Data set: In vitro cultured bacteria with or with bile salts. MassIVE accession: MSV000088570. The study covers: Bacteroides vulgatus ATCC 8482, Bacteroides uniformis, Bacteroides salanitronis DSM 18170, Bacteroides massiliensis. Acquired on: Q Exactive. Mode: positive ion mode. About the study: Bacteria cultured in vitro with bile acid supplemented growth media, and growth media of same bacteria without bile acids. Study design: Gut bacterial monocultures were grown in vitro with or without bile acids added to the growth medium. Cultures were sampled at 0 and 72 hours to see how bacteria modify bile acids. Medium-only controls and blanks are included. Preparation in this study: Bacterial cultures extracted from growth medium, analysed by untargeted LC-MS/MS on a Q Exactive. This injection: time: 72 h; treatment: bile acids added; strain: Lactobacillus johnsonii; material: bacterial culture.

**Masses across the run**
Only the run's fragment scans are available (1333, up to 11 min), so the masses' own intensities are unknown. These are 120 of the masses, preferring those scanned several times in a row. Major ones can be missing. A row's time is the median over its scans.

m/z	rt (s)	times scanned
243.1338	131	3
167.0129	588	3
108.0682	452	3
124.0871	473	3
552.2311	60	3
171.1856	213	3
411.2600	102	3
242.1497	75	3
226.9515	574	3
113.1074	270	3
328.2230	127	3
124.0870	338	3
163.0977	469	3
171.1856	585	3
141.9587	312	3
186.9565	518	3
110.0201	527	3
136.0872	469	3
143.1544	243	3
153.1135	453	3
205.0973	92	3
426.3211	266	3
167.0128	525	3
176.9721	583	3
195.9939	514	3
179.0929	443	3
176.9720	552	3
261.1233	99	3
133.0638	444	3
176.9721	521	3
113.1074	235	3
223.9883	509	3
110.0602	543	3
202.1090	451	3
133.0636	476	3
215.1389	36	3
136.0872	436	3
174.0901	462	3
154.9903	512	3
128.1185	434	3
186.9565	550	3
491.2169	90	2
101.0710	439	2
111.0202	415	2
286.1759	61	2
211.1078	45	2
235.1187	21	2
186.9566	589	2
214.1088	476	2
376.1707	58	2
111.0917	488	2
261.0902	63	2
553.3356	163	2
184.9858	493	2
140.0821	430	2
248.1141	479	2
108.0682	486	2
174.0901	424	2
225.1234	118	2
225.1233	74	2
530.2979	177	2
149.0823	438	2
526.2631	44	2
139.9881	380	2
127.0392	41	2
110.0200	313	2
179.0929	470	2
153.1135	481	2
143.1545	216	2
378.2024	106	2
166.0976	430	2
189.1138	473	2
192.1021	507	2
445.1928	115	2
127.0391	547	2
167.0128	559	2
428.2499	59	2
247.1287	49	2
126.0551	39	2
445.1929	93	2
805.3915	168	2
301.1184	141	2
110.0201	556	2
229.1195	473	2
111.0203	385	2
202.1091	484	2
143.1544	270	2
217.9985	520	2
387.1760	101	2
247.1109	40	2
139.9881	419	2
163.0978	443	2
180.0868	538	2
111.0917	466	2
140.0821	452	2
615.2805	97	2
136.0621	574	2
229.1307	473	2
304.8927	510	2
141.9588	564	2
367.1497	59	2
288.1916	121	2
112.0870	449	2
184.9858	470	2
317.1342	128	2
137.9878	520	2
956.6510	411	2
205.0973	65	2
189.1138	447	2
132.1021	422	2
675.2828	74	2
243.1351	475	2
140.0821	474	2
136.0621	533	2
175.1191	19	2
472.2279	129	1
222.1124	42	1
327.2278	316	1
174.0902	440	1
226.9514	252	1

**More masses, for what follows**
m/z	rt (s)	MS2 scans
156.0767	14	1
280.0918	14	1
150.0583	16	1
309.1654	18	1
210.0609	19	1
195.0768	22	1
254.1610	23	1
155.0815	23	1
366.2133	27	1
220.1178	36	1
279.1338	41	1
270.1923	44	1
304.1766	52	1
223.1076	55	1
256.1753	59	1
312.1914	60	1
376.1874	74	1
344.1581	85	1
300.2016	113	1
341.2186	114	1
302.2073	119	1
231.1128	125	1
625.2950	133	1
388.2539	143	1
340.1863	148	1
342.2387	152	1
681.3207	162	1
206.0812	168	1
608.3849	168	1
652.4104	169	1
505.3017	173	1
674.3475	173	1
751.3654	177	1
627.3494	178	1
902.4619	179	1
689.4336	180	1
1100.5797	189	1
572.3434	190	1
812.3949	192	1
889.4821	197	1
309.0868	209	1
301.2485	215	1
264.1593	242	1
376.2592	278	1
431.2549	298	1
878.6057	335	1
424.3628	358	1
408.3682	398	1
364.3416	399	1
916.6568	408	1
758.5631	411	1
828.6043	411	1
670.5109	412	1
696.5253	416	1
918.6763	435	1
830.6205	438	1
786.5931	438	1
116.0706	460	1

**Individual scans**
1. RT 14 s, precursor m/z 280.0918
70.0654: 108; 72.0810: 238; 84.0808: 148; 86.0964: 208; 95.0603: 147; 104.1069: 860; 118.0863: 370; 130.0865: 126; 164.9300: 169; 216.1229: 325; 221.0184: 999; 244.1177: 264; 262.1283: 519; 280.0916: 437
Likely Glycero-3-phosphocholine, C[N+](C)(C)CCOP(=O)([O-])OCC(O)CO (C8H20NO6P, [M+Na]+). (p = 0.89). Class: Glycerophospholipids.
Fragment ions:
m/z 70.0654 C4H8N+
m/z 72.0810 C4H10N+
m/z 84.0808 C5H10N+
m/z 86.0964 C5H12N+ (C3H8NaO6P lost)
m/z 104.1069 C5H14NO+ choline
m/z 118.0863 C5H12NO2+ (C3H8NaO4P lost)
m/z 130.0865 C6H12NO2+
m/z 221.0184 C5H11NaO6P+ (C3H9N lost)
m/z 280.0916 precursor
Possible structures for C8H20NO6P [M+Na]+ (probability):
Glycero-3-phosphocholine, C[N+](C)(C)CCOP(=O)([O-])OCC(O)CO 89%
something else 11%

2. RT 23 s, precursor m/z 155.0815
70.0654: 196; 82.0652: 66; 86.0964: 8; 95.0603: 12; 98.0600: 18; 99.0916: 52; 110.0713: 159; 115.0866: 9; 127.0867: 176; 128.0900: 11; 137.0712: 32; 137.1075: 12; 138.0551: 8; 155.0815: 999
[M+H]+ of C7H10N2O2; probably Cyclo-prolylglycine, O=C1NCC(=O)N2CCCC12 or a near isomer. (p = 0.86).
Fragment ions:
m/z 70.0654 C4H8N+ (C3H3NO2 lost)
m/z 82.0652 C5H8N+ (C2H3NO2 lost)
m/z 95.0603 C5H7N2+ (C2H4O2 lost)
m/z 98.0600 C5H8NO+ (C2H3NO lost)
m/z 99.0916 C5H11N2+ (C2O2 lost)
m/z 127.0867 C6H11N2O+ (CO lost)
m/z 137.0712 C7H9N2O+ (H2O lost)
m/z 138.0551 C7H8NO2+ (NH3 lost)
m/z 155.0815 precursor

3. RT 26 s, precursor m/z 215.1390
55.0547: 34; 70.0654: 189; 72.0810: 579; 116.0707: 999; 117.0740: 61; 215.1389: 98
C10H18N2O3, seen as [M+H]+. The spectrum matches Valylproline, CC(C)C(N)C(=O)N1CCCC1C(=O)O (MSI level 2).
Fragment ions:
m/z 55.0547 C4H7+ (C6H12N2O3 lost)
m/z 70.0654 C4H8N+ pyrrolinium (proline/pyrrolidine immonium)
m/z 72.0810 C4H10N+ valine immonium
m/z 116.0707 C5H10NO2+ (C5H9NO lost)
m/z 215.1389 precursor

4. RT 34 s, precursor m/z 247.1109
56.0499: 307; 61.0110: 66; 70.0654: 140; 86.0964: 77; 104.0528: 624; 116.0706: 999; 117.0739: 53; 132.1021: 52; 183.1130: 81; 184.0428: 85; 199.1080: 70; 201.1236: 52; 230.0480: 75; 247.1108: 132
[M+H]+ of C10H18N2O3S; probably Methionylproline, CSCCC(N)C(=O)N1CCCC1C(=O)O or a near isomer. (p = 0.75).
Fragment ions:
m/z 56.0499 C3H6N+ (C7H13NO3S lost)
m/z 61.0110 C2H5S+ (C8H14N2O3 lost)
m/z 70.0654 C4H8N+ (C6H11NO3S lost)
m/z 86.0964 C5H12N+ (C5H7NO3S lost)
m/z 104.0528 C4H10NS+ (C6H9NO3 lost)
m/z 116.0706 C5H10NO2+ (C5H9NOS lost)
m/z 132.1021 C6H14NO2+ (C4H5NOS lost)
m/z 183.1130 C9H15N2O2+ (CH4OS lost)
m/z 184.0428 C8H10NO2S+
m/z 199.1080 C9H15N2O3+ (CH4S lost)
m/z 201.1236 C9H17N2O3+ (CH2S lost)
m/z 247.1108 precursor

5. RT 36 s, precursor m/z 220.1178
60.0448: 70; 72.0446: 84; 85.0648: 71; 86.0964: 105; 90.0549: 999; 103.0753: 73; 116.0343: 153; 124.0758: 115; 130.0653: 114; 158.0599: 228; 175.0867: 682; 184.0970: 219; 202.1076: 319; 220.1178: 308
Best structure, with high confidence: pantothenic acid, CC(C)(CO)C(O)C(=O)NCCC(=O)O (C9H17NO5, [M+H]+). (p = 0.95).
Fragment ions:
m/z 60.0448 C2H6NO+ (C7H12O4 lost)
m/z 72.0446 C3H6NO+ (C6H12O4 lost)
m/z 85.0648 C5H9O+ (C4H9NO4 lost)
m/z 86.0964 C5H12N+ (C4H6O5 lost)
m/z 90.0549 C3H8NO2+ (C6H10O3 lost)
m/z 103.0753 C5H11O2+ (C4H7NO3 lost)
m/z 116.0343 C4H6NO3+ (C5H12O2 lost)
m/z 124.0758 C7H10NO+
m/z 130.0653 C9H8N+
m/z 184.0970 C9H14NO3+ (2 H2O lost)
m/z 202.1076 C9H16NO4+ (H2O lost)
m/z 220.1178 precursor
Possible structures for C9H17NO5 [M+H]+ (probability):
pantothenic acid, CC(C)(CO)C(O)C(=O)NCCC(=O)O 95%
something else 5%

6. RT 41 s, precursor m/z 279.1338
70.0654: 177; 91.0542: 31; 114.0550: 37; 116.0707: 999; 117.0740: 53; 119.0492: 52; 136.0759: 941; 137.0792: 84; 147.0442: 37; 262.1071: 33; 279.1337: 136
Level 2: tyrosyl-proline | C14H18N2O4 | [M+H]+ | NC(Cc1ccc(O)cc1)C(=O)N1CCCC1C(=O)O.
Fragment ions:
m/z 70.0654 C4H8N+ pyrrolinium (proline/pyrrolidine immonium)
m/z 91.0542 C7H7+ benzyl/tropylium
m/z 114.0550 C5H8NO2+ (C9H11NO2 lost)
m/z 116.0707 C5H10NO2+ (C9H9NO2 lost)
m/z 119.0492 C8H7O+ (C6H12N2O3 lost)
m/z 136.0759 C8H10NO+ tyrosine immonium
m/z 147.0442 C9H7O2+ (C5H12N2O2 lost)
m/z 262.1071 C14H16NO4+ (NH3 lost)
m/z 279.1337 precursor

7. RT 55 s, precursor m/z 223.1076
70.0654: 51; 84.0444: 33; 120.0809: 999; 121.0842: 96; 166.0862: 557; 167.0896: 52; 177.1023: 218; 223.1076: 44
C11H14N2O3, seen as [M+H]+. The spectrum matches Glycyl-L-phenylalanine, NCC(=O)NC(Cc1ccccc1)C(=O)O (MSI level 2).
Fragment ions:
m/z 120.0809 C8H10N+ phenylalanine immonium
m/z 166.0862 C9H12NO2+ (C2H3NO lost)
m/z 177.1023 C10H13N2O+ (CH2O2 lost)
m/z 223.1076 precursor

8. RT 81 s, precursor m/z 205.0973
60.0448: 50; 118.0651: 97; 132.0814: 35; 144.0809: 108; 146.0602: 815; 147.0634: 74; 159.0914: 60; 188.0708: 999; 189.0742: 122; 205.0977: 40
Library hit: Tryptophan; C11H12N2O2; [M+H]+; NC(Cc1c[nH]c2ccccc12)C(=O)O. The isomer O=C(O)CNCc1c[nH]c2ccccc12 fits about as well.
Fragment ions:
m/z 118.0651 C8H8N+ (C3H5NO2 lost)
m/z 132.0814 C9H10N+ (C2H3NO2 lost)
m/z 144.0809 C10H10N+ (CH3NO2 lost)
m/z 146.0602 C9H8NO+ (C2H5NO lost)
m/z 159.0914 C10H11N2+ (CH2O2 lost)
m/z 188.0708 C11H10NO2+ (NH3 lost)
m/z 205.0977 precursor

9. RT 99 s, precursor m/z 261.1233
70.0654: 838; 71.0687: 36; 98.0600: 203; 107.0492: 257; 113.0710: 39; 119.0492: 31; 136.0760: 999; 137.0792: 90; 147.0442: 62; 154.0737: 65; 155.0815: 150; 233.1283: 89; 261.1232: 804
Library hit: cyclo(tyrosyl-prolyl); C14H16N2O3; [M+H]+; O=C1C(Cc2ccc(O)cc2)N=C(O)C2CCCN12.
Fragment ions:
m/z 70.0654 C4H8N+ pyrrolinium (proline/pyrrolidine immonium)
m/z 98.0600 C5H8NO+ (C9H9NO2 lost)
m/z 107.0492 C7H7O+ hydroxybenzyl
m/z 113.0710 C5H9N2O+ (C9H8O2 lost)
m/z 119.0492 C8H7O+ (C6H10N2O2 lost)
m/z 136.0760 C8H10NO+ tyrosine immonium
m/z 147.0442 C9H7O2+ (C5H10N2O lost)
m/z 155.0815 C7H11N2O2+ (C7H6O lost)
m/z 233.1283 C13H17N2O2+ (CO lost)
m/z 261.1232 precursor

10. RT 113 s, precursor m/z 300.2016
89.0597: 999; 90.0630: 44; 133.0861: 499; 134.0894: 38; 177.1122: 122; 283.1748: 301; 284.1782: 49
Best structure, with high confidence: Hexaethylene glycol, OCCOCCOCCOCCOCCOCCO (C12H26O7, [M+NH4]+). (p = 0.94).
Fragment ions:
m/z 89.0597 C4H9O2+
m/z 133.0861 C6H13O3+
m/z 283.1748 C12H27O7+ (NH3 lost)
Possible structures for C12H26O7 [M+NH4]+ (probability):
Hexaethylene glycol, OCCOCCOCCOCCOCCOCCO 94%
something else 6%

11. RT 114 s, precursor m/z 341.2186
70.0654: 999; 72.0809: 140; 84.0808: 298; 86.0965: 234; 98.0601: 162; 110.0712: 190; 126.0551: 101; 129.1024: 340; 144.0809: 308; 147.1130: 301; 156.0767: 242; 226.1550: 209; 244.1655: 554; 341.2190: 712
Level 3: C16H28N4O4 | [M+H]+ | prolylprolyllysine or isomer | NCCCCC(NC(=O)C1CCCN1C(=O)C1CCCN1)C(=O)O.
Fragment ions:
m/z 70.0654 C4H8N+
m/z 72.0809 C4H10N+
m/z 84.0808 C5H10N+
m/z 86.0965 C5H12N+
m/z 98.0601 C5H8NO+
m/z 110.0712 C5H8N3+
m/z 126.0551 C6H8NO2+
m/z 129.1024 C6H13N2O+
m/z 147.1130 C6H15N2O2+ (C10H14N2O2 lost)
m/z 156.0767 C6H10N3O2+ (C10H19NO2 lost)
m/z 226.1550 C11H20N3O2+ (C5H9NO2 lost)
m/z 244.1655 C11H22N3O3+ (C5H7NO lost)
m/z 341.2190 precursor

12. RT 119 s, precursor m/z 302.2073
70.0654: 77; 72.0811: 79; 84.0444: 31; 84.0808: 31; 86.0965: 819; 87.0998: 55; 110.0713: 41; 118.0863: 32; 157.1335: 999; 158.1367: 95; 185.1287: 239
Tentatively Ala-Ile-Val, CCC(C)C(NC(=O)C(C)N)C(=O)NC(C(=O)O)C(C)C or a related isomer (C14H27N3O4, [M+H]+). (p = 0.57).
Fragment ions:
m/z 70.0654 C4H8N+
m/z 72.0811 C4H10N+
m/z 86.0965 C5H12N+
m/z 110.0713 C5H8N3+ (C9H20O4 lost)
m/z 157.1335 C8H17N2O+ (C6H11NO3 lost)
m/z 185.1287 C9H17N2O2+ (C5H11NO2 lost)

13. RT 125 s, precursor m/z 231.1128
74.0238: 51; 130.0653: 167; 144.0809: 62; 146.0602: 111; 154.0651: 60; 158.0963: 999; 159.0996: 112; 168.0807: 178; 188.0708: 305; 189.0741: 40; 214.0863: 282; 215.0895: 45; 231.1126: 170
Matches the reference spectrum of Tetrahydroharman-3-carboxylic acid. Formula C13H14N2O2, ion [M+H]+, structure CC1NC(C(=O)O)Cc2c1[nH]c1ccccc21.
Fragment ions:
m/z 74.0238 C2H4NO2+ (C11H11N lost)
m/z 130.0653 C9H8N+ indolylmethyl (quinolinium)
m/z 144.0809 C10H10N+ (C3H5NO2 lost)
m/z 146.0602 C9H8NO+ (C4H7NO lost)
m/z 154.0651 C11H8N+ (C2H7NO2 lost)
m/z 158.0963 C11H12N+ (C2H3NO2 lost)
m/z 168.0807 C12H10N+ (CH5NO2 lost)
m/z 188.0708 C11H10NO2+ (C2H5N lost)
m/z 214.0863 C13H12NO2+ (NH3 lost)
m/z 231.1126 precursor

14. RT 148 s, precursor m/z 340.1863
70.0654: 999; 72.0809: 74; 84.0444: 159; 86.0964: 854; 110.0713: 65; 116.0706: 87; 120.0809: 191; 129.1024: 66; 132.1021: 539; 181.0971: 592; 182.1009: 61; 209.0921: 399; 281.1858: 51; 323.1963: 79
Tentatively CCC(C)C(NC(=O)C1CCC(=O)N1)C(=O)N1CCCC1C(=O)O or a related isomer (C16H25N3O5, [M+H]+). (p = 0.50).
Fragment ions:
m/z 70.0654 C4H8N+
m/z 72.0809 C4H10N+
m/z 84.0444 C4H6NO+
m/z 86.0964 C5H12N+
m/z 110.0713 C5H8N3+
m/z 116.0706 C5H10NO2+
m/z 120.0809 C8H10N+
m/z 129.1024 C6H13N2O+
m/z 132.1021 C6H14NO2+
m/z 181.0971 C9H13N2O2+ (C7H13NO3 lost)
m/z 209.0921 C10H13N2O3+ (C6H13NO2 lost)
m/z 281.1858 C15H25N2O3+ (CHNO2 lost)
Possible structures for C16H25N3O5 [M+H]+ (probability):
CCC(C)C(NC(=O)C1CCC(=O)N1)C(=O)N1CCCC1C(=O)O 13%
something else 87%

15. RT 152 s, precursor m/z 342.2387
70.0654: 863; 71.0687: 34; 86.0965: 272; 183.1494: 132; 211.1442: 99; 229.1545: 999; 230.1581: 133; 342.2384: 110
diprotin A, C17H31N3O4, [M+H]+, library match (level 2). SMILES CCC(C)C(N)C(=O)N1CCCC1C(=O)NC(C(=O)O)C(C)CC Regioisomers cannot be ruled out by MS2.
Fragment ions:
m/z 70.0654 C4H8N+
m/z 86.0965 C5H12N+
m/z 183.1494 C10H19N2O+ (C7H13NO3 lost)
m/z 211.1442 C11H19N2O2+ (C6H13NO2 lost)
m/z 229.1545 C11H21N2O3+ (C6H11NO lost)
m/z 342.2384 precursor

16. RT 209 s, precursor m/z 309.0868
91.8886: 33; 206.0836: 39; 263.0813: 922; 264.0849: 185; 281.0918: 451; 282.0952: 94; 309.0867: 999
Likely Flazin, O=C(O)c1cc2c([nH]c3ccccc32)c(-c2ccc(CO)o2)n1 (C17H12N2O4, [M+H]+). (p = 0.75).
Fragment ions:
m/z 263.0813 C16H11N2O2+ (CH2O2 lost)
m/z 281.0918 C16H13N2O3+ (CO lost)
m/z 309.0867 precursor
Possible structures for C17H12N2O4 [M+H]+ (probability):
Flazin, O=C(O)c1cc2c([nH]c3ccccc32)c(-c2ccc(CO)o2)n1 75%
something else 25%

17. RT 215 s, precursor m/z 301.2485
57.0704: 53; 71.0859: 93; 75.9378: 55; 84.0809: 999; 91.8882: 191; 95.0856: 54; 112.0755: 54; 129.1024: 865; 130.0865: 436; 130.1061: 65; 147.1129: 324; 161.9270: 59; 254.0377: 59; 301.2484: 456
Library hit: Lys-C10:0; C16H32N2O3; [M+H]+; CCCCCCCCCC(=O)NC(CCCCN)C(=O)O. Ambiguous: C10:0 N-Acyl Lysine (CCCCCCCCCC(=O)NCCCCC(N)C(=O)O) fits too.
Fragment ions:
m/z 57.0704 C4H9+
m/z 71.0859 C5H11+
m/z 84.0809 C5H10N+
m/z 95.0856 C7H11+
m/z 112.0755 C6H10NO+ (C10H23NO2 lost)
m/z 129.1024 C6H13N2O+ (C10H20O2 lost)
m/z 130.0865 C6H12NO2+ (C10H21NO lost)
m/z 147.1129 C6H15N2O2+ (C10H18O lost)
m/z 301.2484 precursor

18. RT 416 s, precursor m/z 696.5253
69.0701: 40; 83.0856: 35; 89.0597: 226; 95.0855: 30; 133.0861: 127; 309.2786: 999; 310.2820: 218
Tentatively CCCCCCCCC=CCCCCCCCC(=O)OCCOCCOCCOCCOCCOCCOCCOCCOCCO or a related isomer (C36H70O11, [M+NH4]+). (p = 0.65).
Fragment ions:
m/z 89.0597 C4H9O2+
m/z 133.0861 C6H13O3+
m/z 309.2786 C20H37O2+

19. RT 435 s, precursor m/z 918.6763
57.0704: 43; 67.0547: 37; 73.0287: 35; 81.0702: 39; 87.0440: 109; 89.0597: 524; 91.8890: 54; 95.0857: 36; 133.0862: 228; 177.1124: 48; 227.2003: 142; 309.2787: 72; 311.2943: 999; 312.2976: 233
Tentatively CCCCCCCCCCCCCCCCCC(=O)OCCOCCOCCOCCOCCOCCOCCOCCOCCOCCOCCOCCOCCOCCO or a related isomer (C46H92O16, [M+NH4]+). (p = 0.68).
Fragment ions:
m/z 57.0704 C4H9+
m/z 87.0440 C4H7O2+
m/z 89.0597 C4H9O2+
m/z 133.0862 C6H13O3+
m/z 177.1124 C8H17O4+
m/z 227.2003 C14H27O2+
m/z 309.2787 C20H37O2+
m/z 311.2943 C20H39O2+

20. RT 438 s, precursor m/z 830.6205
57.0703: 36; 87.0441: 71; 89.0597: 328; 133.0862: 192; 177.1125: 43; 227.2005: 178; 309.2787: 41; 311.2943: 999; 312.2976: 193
[M+NH4]+ of C42H84O14; probably CCCCCCCCCCCCCCCCCC(=O)OCCOCCOCCOCCOCCOCCOCCOCCOCCOCCOCCOCCO or a near isomer. (p = 0.71).
Fragment ions:
m/z 87.0441 C4H7O2+
m/z 89.0597 C4H9O2+
m/z 133.0862 C6H13O3+
m/z 177.1125 C8H17O4+
m/z 227.2005 C14H27O2+
m/z 309.2787 C20H37O2+
m/z 311.2943 C20H39O2+

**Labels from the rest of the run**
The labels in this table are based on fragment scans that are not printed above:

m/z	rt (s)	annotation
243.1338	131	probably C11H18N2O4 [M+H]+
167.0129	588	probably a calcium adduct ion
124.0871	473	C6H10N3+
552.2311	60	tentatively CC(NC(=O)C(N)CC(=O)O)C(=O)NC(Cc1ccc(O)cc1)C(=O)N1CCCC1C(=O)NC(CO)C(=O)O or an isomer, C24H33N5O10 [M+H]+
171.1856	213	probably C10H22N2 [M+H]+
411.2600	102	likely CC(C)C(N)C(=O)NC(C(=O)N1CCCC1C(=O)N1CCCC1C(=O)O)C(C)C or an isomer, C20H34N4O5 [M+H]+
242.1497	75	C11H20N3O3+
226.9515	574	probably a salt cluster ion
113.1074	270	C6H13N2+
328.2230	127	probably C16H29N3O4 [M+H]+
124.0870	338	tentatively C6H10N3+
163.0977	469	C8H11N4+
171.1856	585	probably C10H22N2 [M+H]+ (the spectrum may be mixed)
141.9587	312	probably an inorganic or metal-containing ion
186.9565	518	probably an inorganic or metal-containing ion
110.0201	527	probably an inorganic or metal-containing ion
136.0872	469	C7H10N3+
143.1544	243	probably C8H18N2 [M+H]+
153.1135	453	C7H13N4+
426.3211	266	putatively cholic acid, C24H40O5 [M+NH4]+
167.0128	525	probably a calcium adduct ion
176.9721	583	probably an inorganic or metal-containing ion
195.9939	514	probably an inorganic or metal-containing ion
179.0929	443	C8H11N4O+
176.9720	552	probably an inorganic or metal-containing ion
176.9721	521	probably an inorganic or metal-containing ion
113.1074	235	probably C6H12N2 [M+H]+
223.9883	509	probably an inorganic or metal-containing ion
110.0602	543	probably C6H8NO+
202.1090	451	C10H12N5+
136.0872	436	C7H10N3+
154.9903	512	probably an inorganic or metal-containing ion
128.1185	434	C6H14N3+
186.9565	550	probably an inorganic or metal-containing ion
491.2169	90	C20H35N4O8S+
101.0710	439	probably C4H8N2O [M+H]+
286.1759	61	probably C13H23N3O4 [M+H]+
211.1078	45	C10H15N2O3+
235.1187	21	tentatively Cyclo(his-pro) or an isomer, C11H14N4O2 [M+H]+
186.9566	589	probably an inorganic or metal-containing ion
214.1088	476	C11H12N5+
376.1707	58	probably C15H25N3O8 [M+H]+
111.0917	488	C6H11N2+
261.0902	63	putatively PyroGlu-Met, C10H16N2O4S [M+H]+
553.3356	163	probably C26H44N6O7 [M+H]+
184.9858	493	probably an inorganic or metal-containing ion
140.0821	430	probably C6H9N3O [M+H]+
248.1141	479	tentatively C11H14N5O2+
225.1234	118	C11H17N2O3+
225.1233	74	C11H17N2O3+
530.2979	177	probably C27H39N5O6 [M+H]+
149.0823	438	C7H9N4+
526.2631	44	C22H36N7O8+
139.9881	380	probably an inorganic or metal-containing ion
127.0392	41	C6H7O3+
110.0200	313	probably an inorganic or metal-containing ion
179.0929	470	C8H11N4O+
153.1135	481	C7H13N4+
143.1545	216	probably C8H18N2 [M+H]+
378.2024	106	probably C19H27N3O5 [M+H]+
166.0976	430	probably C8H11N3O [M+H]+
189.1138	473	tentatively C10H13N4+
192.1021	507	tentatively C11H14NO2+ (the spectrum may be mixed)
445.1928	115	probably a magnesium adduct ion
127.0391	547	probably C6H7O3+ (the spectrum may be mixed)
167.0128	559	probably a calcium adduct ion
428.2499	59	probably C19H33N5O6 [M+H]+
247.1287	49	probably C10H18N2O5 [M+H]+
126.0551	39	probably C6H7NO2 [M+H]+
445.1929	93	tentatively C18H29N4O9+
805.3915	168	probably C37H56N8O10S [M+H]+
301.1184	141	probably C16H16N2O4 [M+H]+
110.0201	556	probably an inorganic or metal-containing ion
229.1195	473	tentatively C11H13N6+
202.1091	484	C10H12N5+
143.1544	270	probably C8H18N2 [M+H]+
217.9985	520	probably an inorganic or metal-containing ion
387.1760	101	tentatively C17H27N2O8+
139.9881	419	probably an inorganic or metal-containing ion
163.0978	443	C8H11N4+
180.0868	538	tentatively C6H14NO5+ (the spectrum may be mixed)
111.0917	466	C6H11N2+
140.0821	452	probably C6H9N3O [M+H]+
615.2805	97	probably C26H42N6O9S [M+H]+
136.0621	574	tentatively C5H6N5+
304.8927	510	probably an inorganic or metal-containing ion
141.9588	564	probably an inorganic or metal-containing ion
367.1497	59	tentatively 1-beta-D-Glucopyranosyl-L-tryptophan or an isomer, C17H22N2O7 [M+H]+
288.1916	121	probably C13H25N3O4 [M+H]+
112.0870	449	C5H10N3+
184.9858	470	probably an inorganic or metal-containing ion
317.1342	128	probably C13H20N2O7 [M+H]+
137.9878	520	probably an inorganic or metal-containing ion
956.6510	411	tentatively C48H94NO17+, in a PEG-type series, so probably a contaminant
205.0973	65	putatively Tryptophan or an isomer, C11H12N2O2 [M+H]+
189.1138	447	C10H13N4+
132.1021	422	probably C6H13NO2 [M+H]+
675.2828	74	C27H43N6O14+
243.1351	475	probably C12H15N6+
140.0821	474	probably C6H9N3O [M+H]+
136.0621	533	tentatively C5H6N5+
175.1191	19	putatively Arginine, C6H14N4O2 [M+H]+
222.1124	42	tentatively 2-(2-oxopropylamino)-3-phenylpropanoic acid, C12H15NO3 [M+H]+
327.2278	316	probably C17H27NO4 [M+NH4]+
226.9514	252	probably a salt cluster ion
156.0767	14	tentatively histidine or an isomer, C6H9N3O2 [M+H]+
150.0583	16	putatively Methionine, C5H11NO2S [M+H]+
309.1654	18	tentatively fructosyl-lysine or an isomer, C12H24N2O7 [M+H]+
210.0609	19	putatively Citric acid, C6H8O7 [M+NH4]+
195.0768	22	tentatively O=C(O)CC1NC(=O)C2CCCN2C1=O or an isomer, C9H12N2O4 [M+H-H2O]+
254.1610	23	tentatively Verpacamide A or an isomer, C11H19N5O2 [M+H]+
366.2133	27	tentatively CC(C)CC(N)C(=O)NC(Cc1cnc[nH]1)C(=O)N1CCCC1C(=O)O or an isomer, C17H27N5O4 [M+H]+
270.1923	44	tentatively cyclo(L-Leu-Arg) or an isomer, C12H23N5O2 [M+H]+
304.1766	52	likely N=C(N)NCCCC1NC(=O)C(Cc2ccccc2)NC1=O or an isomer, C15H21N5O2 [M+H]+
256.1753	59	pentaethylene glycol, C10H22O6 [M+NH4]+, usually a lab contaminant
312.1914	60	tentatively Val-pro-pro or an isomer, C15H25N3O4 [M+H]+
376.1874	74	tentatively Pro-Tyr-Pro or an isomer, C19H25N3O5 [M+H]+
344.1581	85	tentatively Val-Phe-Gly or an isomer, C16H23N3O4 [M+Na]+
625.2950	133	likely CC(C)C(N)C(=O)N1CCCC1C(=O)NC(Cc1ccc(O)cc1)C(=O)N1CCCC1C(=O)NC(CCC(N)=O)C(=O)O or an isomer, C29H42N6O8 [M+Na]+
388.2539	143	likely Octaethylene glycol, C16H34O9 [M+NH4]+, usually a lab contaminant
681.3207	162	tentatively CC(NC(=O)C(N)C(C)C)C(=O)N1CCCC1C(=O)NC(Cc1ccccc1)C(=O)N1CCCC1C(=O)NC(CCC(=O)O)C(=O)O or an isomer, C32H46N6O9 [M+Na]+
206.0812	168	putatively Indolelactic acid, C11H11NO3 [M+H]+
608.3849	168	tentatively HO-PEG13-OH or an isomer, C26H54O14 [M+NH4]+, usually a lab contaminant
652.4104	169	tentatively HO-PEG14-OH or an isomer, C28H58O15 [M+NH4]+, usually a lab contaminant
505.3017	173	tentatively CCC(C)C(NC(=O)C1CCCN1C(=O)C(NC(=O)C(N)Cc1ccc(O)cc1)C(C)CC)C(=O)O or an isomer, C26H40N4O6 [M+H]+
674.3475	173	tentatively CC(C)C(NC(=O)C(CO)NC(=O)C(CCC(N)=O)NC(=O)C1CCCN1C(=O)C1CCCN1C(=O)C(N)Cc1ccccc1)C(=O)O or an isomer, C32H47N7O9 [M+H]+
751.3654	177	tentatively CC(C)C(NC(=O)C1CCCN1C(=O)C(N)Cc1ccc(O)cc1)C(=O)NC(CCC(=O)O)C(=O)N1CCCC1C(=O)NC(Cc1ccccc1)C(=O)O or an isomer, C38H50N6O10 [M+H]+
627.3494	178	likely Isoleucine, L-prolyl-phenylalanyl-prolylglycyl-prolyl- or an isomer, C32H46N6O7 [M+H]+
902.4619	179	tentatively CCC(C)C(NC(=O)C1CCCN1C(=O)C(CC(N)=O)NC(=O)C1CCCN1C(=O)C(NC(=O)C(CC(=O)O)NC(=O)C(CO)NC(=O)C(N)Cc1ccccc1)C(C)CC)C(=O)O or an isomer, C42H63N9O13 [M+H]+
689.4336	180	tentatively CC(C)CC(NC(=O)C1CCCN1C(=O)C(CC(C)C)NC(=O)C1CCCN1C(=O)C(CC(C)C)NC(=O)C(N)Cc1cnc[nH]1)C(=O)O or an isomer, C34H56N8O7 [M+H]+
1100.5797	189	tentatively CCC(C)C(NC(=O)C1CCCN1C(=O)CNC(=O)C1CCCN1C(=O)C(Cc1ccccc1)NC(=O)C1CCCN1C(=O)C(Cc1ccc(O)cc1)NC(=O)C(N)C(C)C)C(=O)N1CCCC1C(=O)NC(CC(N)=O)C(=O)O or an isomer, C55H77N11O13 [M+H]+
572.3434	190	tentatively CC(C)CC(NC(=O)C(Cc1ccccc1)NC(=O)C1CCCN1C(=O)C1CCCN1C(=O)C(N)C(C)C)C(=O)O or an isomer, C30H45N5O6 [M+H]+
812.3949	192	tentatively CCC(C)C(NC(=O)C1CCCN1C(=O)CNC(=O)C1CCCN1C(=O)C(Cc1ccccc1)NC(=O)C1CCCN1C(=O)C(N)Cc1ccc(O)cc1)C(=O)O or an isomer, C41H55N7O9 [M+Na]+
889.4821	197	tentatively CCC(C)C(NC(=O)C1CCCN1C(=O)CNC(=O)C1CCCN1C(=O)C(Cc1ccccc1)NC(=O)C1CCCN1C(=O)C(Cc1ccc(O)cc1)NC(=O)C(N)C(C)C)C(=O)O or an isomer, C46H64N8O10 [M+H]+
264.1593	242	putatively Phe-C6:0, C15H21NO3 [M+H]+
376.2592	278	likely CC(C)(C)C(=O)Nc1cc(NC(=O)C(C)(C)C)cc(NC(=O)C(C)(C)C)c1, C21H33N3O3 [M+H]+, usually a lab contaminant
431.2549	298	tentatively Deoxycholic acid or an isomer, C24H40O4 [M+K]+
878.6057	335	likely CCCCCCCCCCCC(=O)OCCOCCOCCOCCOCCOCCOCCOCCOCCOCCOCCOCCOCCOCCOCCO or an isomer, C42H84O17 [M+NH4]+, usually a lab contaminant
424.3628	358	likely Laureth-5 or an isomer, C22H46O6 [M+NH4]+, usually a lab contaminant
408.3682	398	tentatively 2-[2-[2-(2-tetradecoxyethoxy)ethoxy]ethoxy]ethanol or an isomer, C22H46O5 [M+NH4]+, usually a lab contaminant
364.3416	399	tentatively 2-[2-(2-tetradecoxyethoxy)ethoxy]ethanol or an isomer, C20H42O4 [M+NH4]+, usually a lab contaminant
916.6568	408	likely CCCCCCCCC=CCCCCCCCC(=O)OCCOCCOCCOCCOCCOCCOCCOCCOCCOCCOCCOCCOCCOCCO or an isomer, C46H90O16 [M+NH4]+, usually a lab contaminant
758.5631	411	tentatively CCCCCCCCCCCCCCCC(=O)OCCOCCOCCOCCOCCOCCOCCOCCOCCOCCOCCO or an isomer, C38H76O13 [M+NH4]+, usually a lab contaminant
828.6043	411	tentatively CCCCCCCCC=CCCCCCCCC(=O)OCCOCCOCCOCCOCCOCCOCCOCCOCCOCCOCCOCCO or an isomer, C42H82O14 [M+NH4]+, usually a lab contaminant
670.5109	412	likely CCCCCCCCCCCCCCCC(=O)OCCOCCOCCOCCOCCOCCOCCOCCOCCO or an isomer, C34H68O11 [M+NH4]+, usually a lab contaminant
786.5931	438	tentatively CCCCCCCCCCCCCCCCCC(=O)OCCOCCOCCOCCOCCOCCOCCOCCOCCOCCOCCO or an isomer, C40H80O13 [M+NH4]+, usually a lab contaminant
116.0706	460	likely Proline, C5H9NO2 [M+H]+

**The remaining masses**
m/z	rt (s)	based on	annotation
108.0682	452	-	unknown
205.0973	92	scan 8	putatively Tryptophan or an isomer, C11H12N2O2 [M+H]+
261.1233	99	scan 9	putatively cyclo(tyrosyl-prolyl), C14H16N2O3 [M+H]+
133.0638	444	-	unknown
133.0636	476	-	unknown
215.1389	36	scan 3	putatively Valylproline, C10H18N2O3 [M+H]+
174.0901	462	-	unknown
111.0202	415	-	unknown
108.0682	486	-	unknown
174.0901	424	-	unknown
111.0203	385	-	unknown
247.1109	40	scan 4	likely Methionylproline or an isomer, C10H18N2O3S [M+H]+
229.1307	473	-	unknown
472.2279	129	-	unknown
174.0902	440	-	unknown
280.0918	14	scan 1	likely Glycero-3-phosphocholine, C8H20NO6P [M+Na]+
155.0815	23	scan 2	likely Cyclo-prolylglycine or an isomer, C7H10N2O2 [M+H]+
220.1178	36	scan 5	pantothenic acid, C9H17NO5 [M+H]+
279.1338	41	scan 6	putatively tyrosyl-proline, C14H18N2O4 [M+H]+
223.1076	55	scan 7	putatively Glycyl-L-phenylalanine, C11H14N2O3 [M+H]+
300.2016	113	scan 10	Hexaethylene glycol, C12H26O7 [M+NH4]+, usually a lab contaminant
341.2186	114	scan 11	tentatively prolylprolyllysine or an isomer, C16H28N4O4 [M+H]+
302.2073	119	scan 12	tentatively Ala-Ile-Val or an isomer, C14H27N3O4 [M+H]+
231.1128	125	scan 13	putatively Tetrahydroharman-3-carboxylic acid, C13H14N2O2 [M+H]+
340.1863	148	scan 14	tentatively CCC(C)C(NC(=O)C1CCC(=O)N1)C(=O)N1CCCC1C(=O)O or an isomer, C16H25N3O5 [M+H]+
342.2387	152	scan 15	putatively diprotin A or an isomer, C17H31N3O4 [M+H]+
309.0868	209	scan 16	likely Flazin, C17H12N2O4 [M+H]+
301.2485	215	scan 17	putatively Lys-C10:0 or an isomer, C16H32N2O3 [M+H]+
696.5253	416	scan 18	tentatively CCCCCCCCC=CCCCCCCCC(=O)OCCOCCOCCOCCOCCOCCOCCOCCOCCO or an isomer, C36H70O11 [M+NH4]+, usually a lab contaminant
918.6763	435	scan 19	tentatively CCCCCCCCCCCCCCCCCC(=O)OCCOCCOCCOCCOCCOCCOCCOCCOCCOCCOCCOCCOCCOCCO or an isomer, C46H92O16 [M+NH4]+, usually a lab contaminant
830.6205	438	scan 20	likely CCCCCCCCCCCCCCCCCC(=O)OCCOCCOCCOCCOCCOCCOCCOCCOCCOCCOCCOCCO or an isomer, C42H84O14 [M+NH4]+, usually a lab contaminant

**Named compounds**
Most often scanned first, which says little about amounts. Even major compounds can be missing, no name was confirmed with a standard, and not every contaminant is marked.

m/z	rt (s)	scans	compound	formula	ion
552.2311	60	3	tentatively CC(NC(=O)C(N)CC(=O)O)C(=O)NC(Cc1ccc(O)cc1)C(=O)N1CCCC1C(=O)NC(CO)C(=O)O or an isomer	C24H33N5O10	[M+H]+
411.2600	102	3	likely CC(C)C(N)C(=O)NC(C(=O)N1CCCC1C(=O)N1CCCC1C(=O)O)C(C)C or an isomer	C20H34N4O5	[M+H]+
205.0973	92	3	putatively Tryptophan or an isomer	C11H12N2O2	[M+H]+
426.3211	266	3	putatively cholic acid	C24H40O5	[M+NH4]+
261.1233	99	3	putatively cyclo(tyrosyl-prolyl)	C14H16N2O3	[M+H]+
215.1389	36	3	putatively Valylproline	C10H18N2O3	[M+H]+
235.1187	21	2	tentatively Cyclo(his-pro) or an isomer	C11H14N4O2	[M+H]+
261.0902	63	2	putatively PyroGlu-Met	C10H16N2O4S	[M+H]+
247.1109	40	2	likely Methionylproline or an isomer	C10H18N2O3S	[M+H]+
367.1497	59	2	tentatively 1-beta-D-Glucopyranosyl-L-tryptophan or an isomer	C17H22N2O7	[M+H]+
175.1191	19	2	putatively Arginine	C6H14N4O2	[M+H]+
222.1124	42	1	tentatively 2-(2-oxopropylamino)-3-phenylpropanoic acid	C12H15NO3	[M+H]+
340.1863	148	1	tentatively CCC(C)C(NC(=O)C1CCC(=O)N1)C(=O)N1CCCC1C(=O)O or an isomer	C16H25N3O5	[M+H]+
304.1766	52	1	likely N=C(N)NCCCC1NC(=O)C(Cc2ccccc2)NC1=O or an isomer	C15H21N5O2	[M+H]+
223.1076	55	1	putatively Glycyl-L-phenylalanine	C11H14N2O3	[M+H]+
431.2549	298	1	tentatively Deoxycholic acid or an isomer	C24H40O4	[M+K]+
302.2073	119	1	tentatively Ala-Ile-Val or an isomer	C14H27N3O4	[M+H]+
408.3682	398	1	tentatively 2-[2-[2-(2-tetradecoxyethoxy)ethoxy]ethoxy]ethanol or an isomer, usually a lab contaminant	C22H46O5	[M+NH4]+
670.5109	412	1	likely CCCCCCCCCCCCCCCC(=O)OCCOCCOCCOCCOCCOCCOCCOCCOCCO or an isomer, usually a lab contaminant	C34H68O11	[M+NH4]+
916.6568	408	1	likely CCCCCCCCC=CCCCCCCCC(=O)OCCOCCOCCOCCOCCOCCOCCOCCOCCOCCOCCOCCOCCOCCO or an isomer, usually a lab contaminant	C46H90O16	[M+NH4]+
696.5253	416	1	tentatively CCCCCCCCC=CCCCCCCCC(=O)OCCOCCOCCOCCOCCOCCOCCOCCOCCO or an isomer, usually a lab contaminant	C36H70O11	[M+NH4]+
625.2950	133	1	likely CC(C)C(N)C(=O)N1CCCC1C(=O)NC(Cc1ccc(O)cc1)C(=O)N1CCCC1C(=O)NC(CCC(N)=O)C(=O)O or an isomer	C29H42N6O8	[M+Na]+
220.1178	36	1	pantothenic acid	C9H17NO5	[M+H]+
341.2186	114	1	tentatively prolylprolyllysine or an isomer	C16H28N4O4	[M+H]+
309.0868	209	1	likely Flazin	C17H12N2O4	[M+H]+
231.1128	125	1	putatively Tetrahydroharman-3-carboxylic acid	C13H14N2O2	[M+H]+
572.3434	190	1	tentatively CC(C)CC(NC(=O)C(Cc1ccccc1)NC(=O)C1CCCN1C(=O)C1CCCN1C(=O)C(N)C(C)C)C(=O)O or an isomer	C30H45N5O6	[M+H]+
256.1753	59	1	pentaethylene glycol, usually a lab contaminant	C10H22O6	[M+NH4]+
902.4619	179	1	tentatively CCC(C)C(NC(=O)C1CCCN1C(=O)C(CC(N)=O)NC(=O)C1CCCN1C(=O)C(NC(=O)C(CC(=O)O)NC(=O)C(CO)NC(=O)C(N)Cc1ccccc1)C(C)CC)C(=O)O or an isomer	C42H63N9O13	[M+H]+
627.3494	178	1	likely Isoleucine, L-prolyl-phenylalanyl-prolylglycyl-prolyl- or an isomer	C32H46N6O7	[M+H]+
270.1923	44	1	tentatively cyclo(L-Leu-Arg) or an isomer	C12H23N5O2	[M+H]+
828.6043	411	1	tentatively CCCCCCCCC=CCCCCCCCC(=O)OCCOCCOCCOCCOCCOCCOCCOCCOCCOCCOCCOCCO or an isomer, usually a lab contaminant	C42H82O14	[M+NH4]+
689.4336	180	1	tentatively CC(C)CC(NC(=O)C1CCCN1C(=O)C(CC(C)C)NC(=O)C1CCCN1C(=O)C(CC(C)C)NC(=O)C(N)Cc1cnc[nH]1)C(=O)O or an isomer	C34H56N8O7	[M+H]+
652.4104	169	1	tentatively HO-PEG14-OH or an isomer, usually a lab contaminant	C28H58O15	[M+NH4]+
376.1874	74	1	tentatively Pro-Tyr-Pro or an isomer	C19H25N3O5	[M+H]+
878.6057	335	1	likely CCCCCCCCCCCC(=O)OCCOCCOCCOCCOCCOCCOCCOCCOCCOCCOCCOCCOCCOCCOCCO or an isomer, usually a lab contaminant	C42H84O17	[M+NH4]+
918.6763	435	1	tentatively CCCCCCCCCCCCCCCCCC(=O)OCCOCCOCCOCCOCCOCCOCCOCCOCCOCCOCCOCCOCCOCCO or an isomer, usually a lab contaminant	C46H92O16	[M+NH4]+
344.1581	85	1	tentatively Val-Phe-Gly or an isomer	C16H23N3O4	[M+Na]+
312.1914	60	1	tentatively Val-pro-pro or an isomer	C15H25N3O4	[M+H]+
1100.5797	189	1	tentatively CCC(C)C(NC(=O)C1CCCN1C(=O)CNC(=O)C1CCCN1C(=O)C(Cc1ccccc1)NC(=O)C1CCCN1C(=O)C(Cc1ccc(O)cc1)NC(=O)C(N)C(C)C)C(=O)N1CCCC1C(=O)NC(CC(N)=O)C(=O)O or an isomer	C55H77N11O13	[M+H]+
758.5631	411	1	tentatively CCCCCCCCCCCCCCCC(=O)OCCOCCOCCOCCOCCOCCOCCOCCOCCOCCOCCO or an isomer, usually a lab contaminant	C38H76O13	[M+NH4]+
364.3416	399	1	tentatively 2-[2-(2-tetradecoxyethoxy)ethoxy]ethanol or an isomer, usually a lab contaminant	C20H42O4	[M+NH4]+
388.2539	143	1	likely Octaethylene glycol, usually a lab contaminant	C16H34O9	[M+NH4]+
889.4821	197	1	tentatively CCC(C)C(NC(=O)C1CCCN1C(=O)CNC(=O)C1CCCN1C(=O)C(Cc1ccccc1)NC(=O)C1CCCN1C(=O)C(Cc1ccc(O)cc1)NC(=O)C(N)C(C)C)C(=O)O or an isomer	C46H64N8O10	[M+H]+
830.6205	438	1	likely CCCCCCCCCCCCCCCCCC(=O)OCCOCCOCCOCCOCCOCCOCCOCCOCCOCCOCCOCCO or an isomer, usually a lab contaminant	C42H84O14	[M+NH4]+
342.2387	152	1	putatively diprotin A or an isomer	C17H31N3O4	[M+H]+
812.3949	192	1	tentatively CCC(C)C(NC(=O)C1CCCN1C(=O)CNC(=O)C1CCCN1C(=O)C(Cc1ccccc1)NC(=O)C1CCCN1C(=O)C(N)Cc1ccc(O)cc1)C(=O)O or an isomer	C41H55N7O9	[M+Na]+
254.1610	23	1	tentatively Verpacamide A or an isomer	C11H19N5O2	[M+H]+
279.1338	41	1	putatively tyrosyl-proline	C14H18N2O4	[M+H]+
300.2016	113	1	Hexaethylene glycol, usually a lab contaminant	C12H26O7	[M+NH4]+
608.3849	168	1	tentatively HO-PEG13-OH or an isomer, usually a lab contaminant	C26H54O14	[M+NH4]+
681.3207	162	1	tentatively CC(NC(=O)C(N)C(C)C)C(=O)N1CCCC1C(=O)NC(Cc1ccccc1)C(=O)N1CCCC1C(=O)NC(CCC(=O)O)C(=O)O or an isomer	C32H46N6O9	[M+Na]+
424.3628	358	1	likely Laureth-5 or an isomer, usually a lab contaminant	C22H46O6	[M+NH4]+
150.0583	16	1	putatively Methionine	C5H11NO2S	[M+H]+
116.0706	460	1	likely Proline	C5H9NO2	[M+H]+
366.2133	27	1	tentatively CC(C)CC(N)C(=O)NC(Cc1cnc[nH]1)C(=O)N1CCCC1C(=O)O or an isomer	C17H27N5O4	[M+H]+
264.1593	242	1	putatively Phe-C6:0	C15H21NO3	[M+H]+
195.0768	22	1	tentatively O=C(O)CC1NC(=O)C2CCCN2C1=O or an isomer	C9H12N2O4	[M+H-H2O]+
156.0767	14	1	tentatively histidine or an isomer	C6H9N3O2	[M+H]+
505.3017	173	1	tentatively CCC(C)C(NC(=O)C1CCCN1C(=O)C(NC(=O)C(N)Cc1ccc(O)cc1)C(C)CC)C(=O)O or an isomer	C26H40N4O6	[M+H]+
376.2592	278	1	likely CC(C)(C)C(=O)Nc1cc(NC(=O)C(C)(C)C)cc(NC(=O)C(C)(C)C)c1, usually a lab contaminant	C21H33N3O3	[M+H]+
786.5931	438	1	tentatively CCCCCCCCCCCCCCCCCC(=O)OCCOCCOCCOCCOCCOCCOCCOCCOCCOCCOCCO or an isomer, usually a lab contaminant	C40H80O13	[M+NH4]+
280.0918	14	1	likely Glycero-3-phosphocholine	C8H20NO6P	[M+Na]+
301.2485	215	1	putatively Lys-C10:0 or an isomer	C16H32N2O3	[M+H]+
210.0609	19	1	putatively Citric acid	C6H8O7	[M+NH4]+
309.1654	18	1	tentatively fructosyl-lysine or an isomer	C12H24N2O7	[M+H]+
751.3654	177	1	tentatively CC(C)C(NC(=O)C1CCCN1C(=O)C(N)Cc1ccc(O)cc1)C(=O)NC(CCC(=O)O)C(=O)N1CCCC1C(=O)NC(Cc1ccccc1)C(=O)O or an isomer	C38H50N6O10	[M+H]+
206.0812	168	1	putatively Indolelactic acid	C11H11NO3	[M+H]+
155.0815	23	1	likely Cyclo-prolylglycine or an isomer	C7H10N2O2	[M+H]+
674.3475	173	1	tentatively CC(C)C(NC(=O)C(CO)NC(=O)C(CCC(N)=O)NC(=O)C1CCCN1C(=O)C1CCCN1C(=O)C(N)Cc1ccccc1)C(=O)O or an isomer	C32H47N7O9	[M+H]+